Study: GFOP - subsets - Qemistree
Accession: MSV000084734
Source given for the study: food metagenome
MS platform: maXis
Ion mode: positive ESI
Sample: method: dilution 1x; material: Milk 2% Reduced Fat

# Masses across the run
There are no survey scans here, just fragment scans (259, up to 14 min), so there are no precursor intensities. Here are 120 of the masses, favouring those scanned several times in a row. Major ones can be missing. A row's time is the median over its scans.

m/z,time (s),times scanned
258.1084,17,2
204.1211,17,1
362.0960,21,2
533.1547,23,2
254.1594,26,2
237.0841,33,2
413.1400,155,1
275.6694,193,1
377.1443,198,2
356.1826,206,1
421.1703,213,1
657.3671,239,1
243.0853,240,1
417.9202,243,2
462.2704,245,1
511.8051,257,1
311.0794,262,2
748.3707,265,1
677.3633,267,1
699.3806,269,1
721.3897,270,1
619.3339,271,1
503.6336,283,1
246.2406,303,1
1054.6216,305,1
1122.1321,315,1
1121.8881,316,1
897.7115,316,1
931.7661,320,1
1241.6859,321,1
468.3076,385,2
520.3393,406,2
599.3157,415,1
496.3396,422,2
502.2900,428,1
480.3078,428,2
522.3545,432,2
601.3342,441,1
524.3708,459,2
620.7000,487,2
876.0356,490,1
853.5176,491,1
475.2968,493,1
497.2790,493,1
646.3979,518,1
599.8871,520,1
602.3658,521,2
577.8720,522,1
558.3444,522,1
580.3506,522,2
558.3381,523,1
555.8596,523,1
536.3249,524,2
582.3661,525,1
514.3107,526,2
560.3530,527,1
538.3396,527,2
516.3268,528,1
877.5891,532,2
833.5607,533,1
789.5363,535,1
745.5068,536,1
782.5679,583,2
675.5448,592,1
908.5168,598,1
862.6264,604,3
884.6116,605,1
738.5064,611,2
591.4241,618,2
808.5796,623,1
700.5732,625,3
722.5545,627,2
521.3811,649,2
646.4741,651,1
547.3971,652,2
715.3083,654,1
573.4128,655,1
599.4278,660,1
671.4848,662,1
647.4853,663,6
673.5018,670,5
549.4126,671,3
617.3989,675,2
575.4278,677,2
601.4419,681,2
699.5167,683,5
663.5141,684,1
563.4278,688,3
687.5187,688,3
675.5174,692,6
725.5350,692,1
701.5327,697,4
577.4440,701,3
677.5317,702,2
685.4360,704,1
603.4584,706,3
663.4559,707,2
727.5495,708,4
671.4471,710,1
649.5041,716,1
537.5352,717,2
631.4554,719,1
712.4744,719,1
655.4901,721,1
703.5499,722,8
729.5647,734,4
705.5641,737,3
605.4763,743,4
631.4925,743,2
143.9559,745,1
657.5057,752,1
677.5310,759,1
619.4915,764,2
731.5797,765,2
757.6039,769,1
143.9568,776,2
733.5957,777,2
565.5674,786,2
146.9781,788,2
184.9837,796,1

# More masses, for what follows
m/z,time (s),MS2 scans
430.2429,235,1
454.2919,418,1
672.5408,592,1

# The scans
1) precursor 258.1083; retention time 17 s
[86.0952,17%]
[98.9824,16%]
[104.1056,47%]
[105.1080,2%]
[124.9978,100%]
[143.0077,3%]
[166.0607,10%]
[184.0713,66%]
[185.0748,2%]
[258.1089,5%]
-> [M+H]+, C8H20NO6P, C(O)C(O)COP(=O)([O-])OCC[N+](C)(C)C, Glycero-3-phosphocholine [level 2]. Class: Lipids and lipid-like molecules / Glycerophospholipids.
Fragment ions:
258.1089: C8H21NO6P+ precursor
184.0713: C5H15NO4P+ phosphocholine head group
166.0607: C5H13NO3P+ from *P(=O)([O-])OCC[N+](C)(C)C
124.9978: C2H6O4P+
104.1056: C5H14NO+ choline
98.9824: H4O4P+
86.0952: C5H12N+

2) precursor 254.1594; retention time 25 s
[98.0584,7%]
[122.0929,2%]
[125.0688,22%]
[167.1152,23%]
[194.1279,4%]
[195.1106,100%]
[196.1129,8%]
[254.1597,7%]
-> [M+H]+ of C11H19N5O2; a weak lead is Verpacamide A, NC(N)=NCCCC1NC(=O)C2CCCN2C1=O or something close to it. Estimated probability 0.68. Likely class: Carboxylic acids and derivatives.
Fragment ions:
254.1597: C11H20N5O2+ precursor
195.1106: C10H15N2O2+
167.1152: C9H15N2O+
125.0688: C6H9N2O+
98.0584: C5H8NO+

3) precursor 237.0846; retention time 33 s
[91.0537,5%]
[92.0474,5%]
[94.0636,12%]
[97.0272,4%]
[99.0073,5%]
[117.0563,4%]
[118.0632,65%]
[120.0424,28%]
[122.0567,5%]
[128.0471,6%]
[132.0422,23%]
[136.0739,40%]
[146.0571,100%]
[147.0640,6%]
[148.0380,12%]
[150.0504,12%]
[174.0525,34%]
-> C11H12N2O4, seen as [M+H]+; assigned to Formylkynurenine, NC(CC(=O)c1ccccc1NC=O)C(=O)O. Estimated probability 0.97. Likely class: Organooxygen compounds.
Chance of each structure for C11H12N2O4 [M+H]+:
97% Formylkynurenine, NC(CC(=O)c1ccccc1NC=O)C(=O)O
3% other
Fragment ions:
174.0525: C10H8NO2+
148.0380: C8H6NO2+ from *C(=O)c1ccccc1NC=O
146.0571: C9H8NO+
136.0739: C8H10NO+
132.0422: C8H6NO+
128.0471: C9H6N+
120.0424: C7H6NO+ from *c1ccccc1NC=O
118.0632: C8H8N+
99.0073: C4H3O3+
97.0272: C5H5O2+
94.0636: C6H8N+
92.0474: C6H6N+
91.0537: C7H7+

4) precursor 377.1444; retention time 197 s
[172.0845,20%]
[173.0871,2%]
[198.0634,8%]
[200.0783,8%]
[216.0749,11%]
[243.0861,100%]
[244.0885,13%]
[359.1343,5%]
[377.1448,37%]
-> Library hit: Riboflavin; C17H20N4O6; [M+H]+; Cc1cc2nc3c(=O)[nH]c(=O)nc-3n(CC(O)C(O)C(O)CO)c2cc1C. Belongs to Pteridines and derivatives.
Fragment ions:
377.1448: C17H21N4O6+ precursor
359.1343: C17H19N4O5+
200.0783: C11H10N3O+
198.0634: C11H8N3O+
172.0845: C10H10N3+

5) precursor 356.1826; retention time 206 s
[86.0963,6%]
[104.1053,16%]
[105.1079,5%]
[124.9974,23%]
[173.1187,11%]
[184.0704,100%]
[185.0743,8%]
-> Probably LPC 6:0, C14H30NO7P, as [M+H]+. Estimated probability 0.75.
Fragment ions:
184.0704: C5H15NO4P+
124.9974: C2H6O4P+
104.1053: C5H14NO+
86.0963: C5H12N+

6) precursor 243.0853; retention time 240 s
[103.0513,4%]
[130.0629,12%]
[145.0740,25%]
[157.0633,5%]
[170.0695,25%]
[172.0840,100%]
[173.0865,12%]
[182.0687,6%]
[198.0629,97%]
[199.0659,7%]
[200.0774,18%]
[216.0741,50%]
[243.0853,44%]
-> [M+H]+, C12H10N4O2, Cc1cc2nc3[nH]c(=O)[nH]c(=O)c3nc2cc1C, lumichrome [level 2]. Belongs to Organoheterocyclic compounds / Pteridines and derivatives.
Fragment ions:
243.0853: C12H11N4O2+ precursor
216.0741: C11H10N3O2+
200.0774: C11H10N3O+
198.0629: C11H8N3O+
182.0687: C11H8N3+
172.0840: C10H10N3+
170.0695: C10H8N3+
145.0740: C9H9N2+
130.0629: C9H8N+

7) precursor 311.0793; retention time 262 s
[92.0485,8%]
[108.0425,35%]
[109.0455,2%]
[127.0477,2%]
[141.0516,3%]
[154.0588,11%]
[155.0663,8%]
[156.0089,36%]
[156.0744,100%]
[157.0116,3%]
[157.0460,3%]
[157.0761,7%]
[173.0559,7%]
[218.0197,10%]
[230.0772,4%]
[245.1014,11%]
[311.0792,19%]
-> [M+H]+ of C12H14N4O4S, probably Sulfadimethoxine, COc1cc(NS(=O)(=O)c2ccc(N)cc2)nc(OC)n1. Estimated probability 0.79. Likely class: Benzene and substituted derivatives.
Chance of each structure for C12H14N4O4S [M+H]+:
79% Sulfadimethoxine, COc1cc(NS(=O)(=O)c2ccc(N)cc2)nc(OC)n1
9% sulphamoprine, COc1cc(OC)nc(NS(=O)(=O)c2ccc(N)cc2)n1
5% Sulfadoxine, COc1ncnc(NS(=O)(=O)c2ccc(N)cc2)c1OC
7% other
Fragment ions:
311.0792: C12H15N4O4S+ precursor
245.1014: C12H13N4O2+
156.0744: C6H10N3O2+ from *Nc1cc(OC)nc(OC)n1
156.0089: C6H6NO2S+ from *S(=O)(=O)c1ccc(N)cc1
154.0588: C6H8N3O2+ from *Nc1cc(OC)nc(OC)n1
108.0425: C6H6NO+
92.0485: C6H6N+ from *c1ccc(N)cc1

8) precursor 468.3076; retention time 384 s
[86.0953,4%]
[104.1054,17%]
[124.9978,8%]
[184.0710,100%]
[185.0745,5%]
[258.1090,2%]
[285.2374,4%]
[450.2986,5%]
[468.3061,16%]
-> [M+H]+ of LPC 14:0, C22H46NO7P (rule-based lipid annotation).
Fragment ions:
468.3061: C22H47NO7P+ precursor
450.2986: C22H45NO6P+
285.2374: C17H33O3+
184.0710: C5H15NO4P+
124.9978: C2H6O4P+
104.1054: C5H14NO+
86.0953: C5H12N+

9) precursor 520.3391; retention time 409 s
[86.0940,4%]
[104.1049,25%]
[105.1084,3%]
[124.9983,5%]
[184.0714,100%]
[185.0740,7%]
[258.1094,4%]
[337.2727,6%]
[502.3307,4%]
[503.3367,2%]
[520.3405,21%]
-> Level 3: LPC 18:2 | C26H50NO7P | [M+H]+.
Fragment ions:
520.3405: C26H51NO7P+ precursor
184.0714: C5H15NO4P+
124.9983: C2H6O4P+
104.1049: C5H14NO+

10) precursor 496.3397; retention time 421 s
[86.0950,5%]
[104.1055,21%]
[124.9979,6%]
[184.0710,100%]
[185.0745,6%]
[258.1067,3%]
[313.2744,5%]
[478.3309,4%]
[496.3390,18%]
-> Lipid: LPC 16:0 (C24H50NO7P, [M+H]+).
Fragment ions:
496.3390: C24H51NO7P+ precursor
184.0710: C5H15NO4P+
124.9979: C2H6O4P+
104.1055: C5H14NO+
86.0950: C5H12N+

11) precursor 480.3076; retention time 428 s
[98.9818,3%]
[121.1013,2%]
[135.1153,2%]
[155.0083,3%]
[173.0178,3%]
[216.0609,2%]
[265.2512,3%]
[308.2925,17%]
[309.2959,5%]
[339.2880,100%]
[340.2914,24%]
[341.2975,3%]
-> [M+H]+ of LPE 18:1, C23H46NO7P (rule-based lipid annotation). The chain is known only by its carbons and double bonds.
Fragment ions:
339.2880: C21H39O3+
308.2925: C20H38NO+

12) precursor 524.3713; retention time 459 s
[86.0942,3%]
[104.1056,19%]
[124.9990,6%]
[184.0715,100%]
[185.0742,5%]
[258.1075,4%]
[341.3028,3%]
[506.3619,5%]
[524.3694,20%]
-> lysophosphatidylcholine; LPC 18:0; C26H54NO7P; [M+H]+.
Fragment ions:
524.3694: C26H55NO7P+ precursor
184.0715: C5H15NO4P+
124.9990: C2H6O4P+
104.1056: C5H14NO+

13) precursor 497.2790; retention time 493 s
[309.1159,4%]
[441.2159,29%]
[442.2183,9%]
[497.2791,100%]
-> [M+Na]+ of C28H43O4P; best candidate, uncertain: bis(2,4-ditert-butylphenyl) hydrogen phosphate, CC(C)(C)c1ccc(OP(=O)(O)Oc2ccc(C(C)(C)C)cc2C(C)(C)C)c(C(C)(C)C)c1. Estimated probability 0.54. Likely class: Organic phosphoric acids and derivatives. Another ion of the same compound would help confirm this.
Fragment ions:
497.2791: C28H43NaO4P+ precursor
441.2159: C24H35NaO4P+
309.1159: C14H23NaO4P+

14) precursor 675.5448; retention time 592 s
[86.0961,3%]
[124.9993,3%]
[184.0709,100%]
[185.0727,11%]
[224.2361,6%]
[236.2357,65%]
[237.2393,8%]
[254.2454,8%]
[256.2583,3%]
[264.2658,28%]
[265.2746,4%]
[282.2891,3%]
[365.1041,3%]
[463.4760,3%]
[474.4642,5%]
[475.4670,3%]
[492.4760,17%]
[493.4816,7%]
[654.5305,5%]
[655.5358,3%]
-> Lipid: SM 32:1;O2 (C37H75N2O6P, [M+H]+).
Fragment ions:
492.4760: C32H62NO2+
474.4642: C32H60NO+
264.2658: C18H34N+
254.2454: C16H32NO+
236.2357: C16H30N+
224.2361: C15H30N+
184.0709: C5H15NO4P+

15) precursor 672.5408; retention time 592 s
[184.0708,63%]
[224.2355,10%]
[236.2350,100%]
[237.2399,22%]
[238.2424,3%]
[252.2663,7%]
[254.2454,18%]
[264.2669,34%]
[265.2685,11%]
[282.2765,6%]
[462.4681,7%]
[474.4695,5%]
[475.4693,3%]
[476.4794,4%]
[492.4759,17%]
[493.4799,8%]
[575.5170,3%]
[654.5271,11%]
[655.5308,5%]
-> hexosylceramide; HexCer 32:1;O2; C38H73NO8; [M+H]+.
Fragment ions:
654.5271: C38H72NO7+
492.4759: C32H62NO2+
476.4794: C32H62NO+
282.2765: C18H36NO+
264.2669: C18H34N+
254.2454: C16H32NO+
252.2663: C17H34N+
236.2350: C16H30N+
224.2355: C15H30N+

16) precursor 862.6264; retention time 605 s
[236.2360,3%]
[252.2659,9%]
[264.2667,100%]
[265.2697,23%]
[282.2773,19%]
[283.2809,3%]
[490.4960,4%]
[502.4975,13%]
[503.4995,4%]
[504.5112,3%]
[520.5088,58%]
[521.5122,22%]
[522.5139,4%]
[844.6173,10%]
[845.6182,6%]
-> [M+H]+ of Hex2Cer 18:1;O2/16:0, C46H87NO13; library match, given at the level the spectrum supports. Belongs to dihexosylceramide.
Fragment ions:
520.5088: C34H66NO2+
504.5112: C34H66NO+
502.4975: C34H64NO+
490.4960: C33H64NO+
282.2773: C18H36NO+
264.2667: C18H34N+
252.2659: C17H34N+

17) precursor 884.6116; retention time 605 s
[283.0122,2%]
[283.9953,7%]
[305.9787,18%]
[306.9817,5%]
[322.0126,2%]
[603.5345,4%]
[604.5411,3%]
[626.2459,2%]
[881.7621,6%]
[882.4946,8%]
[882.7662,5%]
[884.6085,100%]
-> Comes out with scan 16, and the two masses fit one molecule, C46H87NO13, as [M+H]+ there and [M+Na]+ here. A weak lead: Hex2Cer 34:1;O2, C46H87NO13, [M+Na]+. Another ion of the same compound would help confirm this. Estimated probability 0.57.
Fragment ions:
884.6085: C46H87NNaO13+ precursor
604.5411: C35H74NO6+
603.5345: C39H71O4+

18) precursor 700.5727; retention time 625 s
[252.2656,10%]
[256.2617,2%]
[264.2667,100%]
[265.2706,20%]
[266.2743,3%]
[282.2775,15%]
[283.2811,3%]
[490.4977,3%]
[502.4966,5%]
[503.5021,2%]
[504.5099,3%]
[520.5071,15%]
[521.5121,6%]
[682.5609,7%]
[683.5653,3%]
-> Fragments are those of a hexosylceramide. Mass fits HexCer 18:1;O2/16:0, C40H77NO8, as [M+H]+.
Fragment ions:
682.5609: C40H76NO7+
520.5071: C34H66NO2+
502.4966: C34H64NO+
282.2775: C18H36NO+
264.2667: C18H34N+
252.2656: C17H34N+

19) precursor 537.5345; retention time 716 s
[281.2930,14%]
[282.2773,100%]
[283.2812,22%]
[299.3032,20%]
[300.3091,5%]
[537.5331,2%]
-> [M+H]+ of C34H68N2O2; a weak lead is N-[2-(hexadecanoylamino)ethyl]hexadecanamide, CCCCCCCCCCCCCCCC(=O)NCCNC(=O)CCCCCCCCCCCCCCC or something close to it. Estimated probability 0.68. Likely class: Fatty Acyls.
Fragment ions:
537.5331: C34H69N2O2+ precursor
299.3032: C18H39N2O+
282.2773: C18H36NO+
281.2930: C18H37N2+

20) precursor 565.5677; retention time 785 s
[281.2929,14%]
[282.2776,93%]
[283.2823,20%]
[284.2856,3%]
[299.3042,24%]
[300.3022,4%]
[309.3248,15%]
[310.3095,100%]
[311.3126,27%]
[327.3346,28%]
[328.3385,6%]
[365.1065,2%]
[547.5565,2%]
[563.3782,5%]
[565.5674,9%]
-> [M+H]+ of C36H72N2O2; a weak lead is N-[2-(hexadecanoylamino)ethyl]octadecanamide, CCCCCCCCCCCCCCCCCC(=O)NCCNC(=O)CCCCCCCCCCCCCCC or something close to it. Estimated probability 0.63. Likely class: Fatty Acyls.
Fragment ions:
565.5674: C36H73N2O2+ precursor
327.3346: C20H43N2O+
310.3095: C20H40NO+
309.3248: C20H41N2+
299.3042: C18H39N2O+
282.2776: C18H36NO+
281.2929: C18H37N2+

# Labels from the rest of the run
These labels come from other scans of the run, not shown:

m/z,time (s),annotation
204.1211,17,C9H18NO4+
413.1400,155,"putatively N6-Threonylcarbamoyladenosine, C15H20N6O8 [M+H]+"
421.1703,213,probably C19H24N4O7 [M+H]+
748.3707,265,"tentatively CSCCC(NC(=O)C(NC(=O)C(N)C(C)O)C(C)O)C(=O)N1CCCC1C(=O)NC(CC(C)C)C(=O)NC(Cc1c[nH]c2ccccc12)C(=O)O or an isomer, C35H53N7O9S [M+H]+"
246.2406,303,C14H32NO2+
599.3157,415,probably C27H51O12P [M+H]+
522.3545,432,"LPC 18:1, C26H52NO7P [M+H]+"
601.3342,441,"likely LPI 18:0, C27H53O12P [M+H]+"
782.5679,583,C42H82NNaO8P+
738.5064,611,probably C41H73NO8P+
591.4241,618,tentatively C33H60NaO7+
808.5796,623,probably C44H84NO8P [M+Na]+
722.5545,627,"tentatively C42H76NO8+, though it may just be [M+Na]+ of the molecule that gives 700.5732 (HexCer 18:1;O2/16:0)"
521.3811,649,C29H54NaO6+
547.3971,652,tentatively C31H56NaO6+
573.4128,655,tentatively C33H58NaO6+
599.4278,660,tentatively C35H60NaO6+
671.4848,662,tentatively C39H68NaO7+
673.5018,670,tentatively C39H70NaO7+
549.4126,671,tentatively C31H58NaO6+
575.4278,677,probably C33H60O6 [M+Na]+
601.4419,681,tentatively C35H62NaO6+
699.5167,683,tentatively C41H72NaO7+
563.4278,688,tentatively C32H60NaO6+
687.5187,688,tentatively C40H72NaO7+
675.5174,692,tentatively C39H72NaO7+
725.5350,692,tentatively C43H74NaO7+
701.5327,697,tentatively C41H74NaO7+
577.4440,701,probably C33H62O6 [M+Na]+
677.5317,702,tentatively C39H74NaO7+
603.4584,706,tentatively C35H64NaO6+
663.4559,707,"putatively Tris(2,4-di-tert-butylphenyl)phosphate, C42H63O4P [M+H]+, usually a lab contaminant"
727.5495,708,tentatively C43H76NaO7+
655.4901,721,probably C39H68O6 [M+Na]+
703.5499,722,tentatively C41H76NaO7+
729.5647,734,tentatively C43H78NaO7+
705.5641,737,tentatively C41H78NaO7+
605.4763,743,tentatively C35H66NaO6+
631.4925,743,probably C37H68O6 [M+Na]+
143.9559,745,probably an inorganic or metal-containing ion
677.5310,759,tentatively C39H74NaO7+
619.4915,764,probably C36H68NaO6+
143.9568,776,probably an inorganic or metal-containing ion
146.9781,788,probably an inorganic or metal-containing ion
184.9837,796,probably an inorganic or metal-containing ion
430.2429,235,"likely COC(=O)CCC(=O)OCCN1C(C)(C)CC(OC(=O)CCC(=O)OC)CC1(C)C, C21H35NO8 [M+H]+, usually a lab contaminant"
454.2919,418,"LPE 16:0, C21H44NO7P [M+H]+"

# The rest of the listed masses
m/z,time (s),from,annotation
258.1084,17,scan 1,"putatively Glycero-3-phosphocholine, C8H20NO6P [M+H]+"
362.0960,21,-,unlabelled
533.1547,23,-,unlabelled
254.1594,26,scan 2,"tentatively Verpacamide A or an isomer, C11H19N5O2 [M+H]+"
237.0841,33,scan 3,"Formylkynurenine, C11H12N2O4 [M+H]+"
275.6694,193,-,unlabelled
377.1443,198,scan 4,"putatively Riboflavin, C17H20N4O6 [M+H]+"
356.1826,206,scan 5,"likely LPC 6:0, C14H30NO7P [M+H]+"
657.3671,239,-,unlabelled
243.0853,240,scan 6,"putatively lumichrome, C12H10N4O2 [M+H]+"
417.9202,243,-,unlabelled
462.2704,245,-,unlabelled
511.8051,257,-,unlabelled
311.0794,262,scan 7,"likely Sulfadimethoxine, C12H14N4O4S [M+H]+, often an added standard"
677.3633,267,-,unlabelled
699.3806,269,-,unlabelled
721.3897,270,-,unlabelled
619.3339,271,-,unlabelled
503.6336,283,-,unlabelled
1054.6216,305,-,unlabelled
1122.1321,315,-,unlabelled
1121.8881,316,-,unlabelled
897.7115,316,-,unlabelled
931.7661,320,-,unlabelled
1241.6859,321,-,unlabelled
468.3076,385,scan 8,"LPC 14:0, C22H46NO7P [M+H]+"
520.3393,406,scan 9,"LPC 18:2, C26H50NO7P [M+H]+"
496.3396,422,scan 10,"LPC 16:0, C24H50NO7P [M+H]+"
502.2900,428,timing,probably [M+Na]+ of the molecule that gives 480.3078 (LPE 18:1)
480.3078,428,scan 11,"LPE 18:1, C23H46NO7P [M+H]+"
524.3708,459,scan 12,"LPC 18:0, C26H54NO7P [M+H]+"
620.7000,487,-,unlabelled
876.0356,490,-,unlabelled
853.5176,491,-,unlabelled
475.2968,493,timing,"probably [M+H]+ of the molecule that gives 497.2790 (C28H43O4P), usually a lab contaminant"
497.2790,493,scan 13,"tentatively bis(2,4-ditert-butylphenyl) hydrogen phosphate, C28H43O4P [M+Na]+, usually a lab contaminant"
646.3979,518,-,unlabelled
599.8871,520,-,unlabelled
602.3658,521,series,"likely an ethoxylated polymer, in a series with steps of C2H4O"
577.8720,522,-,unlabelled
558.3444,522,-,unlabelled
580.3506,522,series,"likely an ethoxylated polymer, in a series with steps of C2H4O"
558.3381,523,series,"likely an ethoxylated polymer, in a series with steps of C2H4O"
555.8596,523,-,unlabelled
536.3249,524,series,"likely an ethoxylated polymer, in a series with steps of C2H4O"
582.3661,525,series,"likely an ethoxylated polymer, in a series with steps of C2H4O"
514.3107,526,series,"likely an ethoxylated polymer, in a series with steps of C2H4O"
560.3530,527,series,"likely an ethoxylated polymer, in a series with steps of C2H4O"
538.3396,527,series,"likely an ethoxylated polymer, in a series with steps of C2H4O"
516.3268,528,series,"likely an ethoxylated polymer, in a series with steps of C2H4O"
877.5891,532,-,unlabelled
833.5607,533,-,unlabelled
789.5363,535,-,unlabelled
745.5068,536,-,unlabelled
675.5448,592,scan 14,"SM 32:1;O2, C37H75N2O6P [M+H]+"
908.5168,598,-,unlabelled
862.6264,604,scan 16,"putatively Hex2Cer 18:1;O2/16:0, C46H87NO13 [M+H]+"
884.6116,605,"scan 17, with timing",probably [M+Na]+ of the molecule that gives 862.6264 (putatively Hex2Cer 18:1;O2/16:0)
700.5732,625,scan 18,"HexCer 18:1;O2/16:0, C40H77NO8 [M+H]+"
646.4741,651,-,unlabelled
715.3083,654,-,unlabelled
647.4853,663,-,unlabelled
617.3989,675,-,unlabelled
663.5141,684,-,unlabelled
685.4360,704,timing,"probably [M+Na]+ of the molecule that gives 663.4559 (putatively Tris(2,4-di-tert-butylphenyl)phosphate), usually a lab contaminant"
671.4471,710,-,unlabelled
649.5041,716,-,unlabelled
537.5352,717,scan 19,"tentatively N-[2-(hexadecanoylamino)ethyl]hexadecanamide or an isomer, C34H68N2O2 [M+H]+, usually a lab contaminant"
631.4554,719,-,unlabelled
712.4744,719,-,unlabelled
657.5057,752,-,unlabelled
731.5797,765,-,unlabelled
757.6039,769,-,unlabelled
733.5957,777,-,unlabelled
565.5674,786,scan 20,"tentatively N-[2-(hexadecanoylamino)ethyl]octadecanamide or an isomer, C36H72N2O2 [M+H]+, usually a lab contaminant"
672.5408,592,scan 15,"HexCer 32:1;O2, C38H73NO8 [M+H]+"

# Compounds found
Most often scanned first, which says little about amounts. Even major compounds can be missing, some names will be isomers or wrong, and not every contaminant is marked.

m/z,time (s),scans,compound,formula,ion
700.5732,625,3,HexCer 18:1;O2/16:0,C40H77NO8,[M+H]+
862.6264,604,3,putatively Hex2Cer 18:1;O2/16:0,C46H87NO13,[M+H]+
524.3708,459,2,LPC 18:0,C26H54NO7P,[M+H]+
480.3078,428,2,LPE 18:1,C23H46NO7P,[M+H]+
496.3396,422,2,LPC 16:0,C24H50NO7P,[M+H]+
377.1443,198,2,putatively Riboflavin,C17H20N4O6,[M+H]+
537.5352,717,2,"tentatively N-[2-(hexadecanoylamino)ethyl]hexadecanamide or an isomer, usually a lab contaminant",C34H68N2O2,[M+H]+
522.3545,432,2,LPC 18:1,C26H52NO7P,[M+H]+
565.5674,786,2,"tentatively N-[2-(hexadecanoylamino)ethyl]octadecanamide or an isomer, usually a lab contaminant",C36H72N2O2,[M+H]+
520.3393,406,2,LPC 18:2,C26H50NO7P,[M+H]+
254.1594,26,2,tentatively Verpacamide A or an isomer,C11H19N5O2,[M+H]+
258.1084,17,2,putatively Glycero-3-phosphocholine,C8H20NO6P,[M+H]+
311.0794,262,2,"likely Sulfadimethoxine, often an added standard",C12H14N4O4S,[M+H]+
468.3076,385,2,LPC 14:0,C22H46NO7P,[M+H]+
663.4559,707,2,"putatively Tris(2,4-di-tert-butylphenyl)phosphate, usually a lab contaminant",C42H63O4P,[M+H]+
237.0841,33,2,Formylkynurenine,C11H12N2O4,[M+H]+
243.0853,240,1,putatively lumichrome,C12H10N4O2,[M+H]+
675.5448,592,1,SM 32:1;O2,C37H75N2O6P,[M+H]+
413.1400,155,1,putatively N6-Threonylcarbamoyladenosine,C15H20N6O8,[M+H]+
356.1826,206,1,likely LPC 6:0,C14H30NO7P,[M+H]+
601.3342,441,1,likely LPI 18:0,C27H53O12P,[M+H]+
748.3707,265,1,tentatively CSCCC(NC(=O)C(NC(=O)C(N)C(C)O)C(C)O)C(=O)N1CCCC1C(=O)NC(CC(C)C)C(=O)NC(Cc1c[nH]c2ccccc12)C(=O)O or an isomer,C35H53N7O9S,[M+H]+
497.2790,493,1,"tentatively bis(2,4-ditert-butylphenyl) hydrogen phosphate, usually a lab contaminant",C28H43O4P,[M+Na]+
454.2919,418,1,LPE 16:0,C21H44NO7P,[M+H]+
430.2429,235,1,"likely COC(=O)CCC(=O)OCCN1C(C)(C)CC(OC(=O)CCC(=O)OC)CC1(C)C, usually a lab contaminant",C21H35NO8,[M+H]+
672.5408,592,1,HexCer 32:1;O2,C38H73NO8,[M+H]+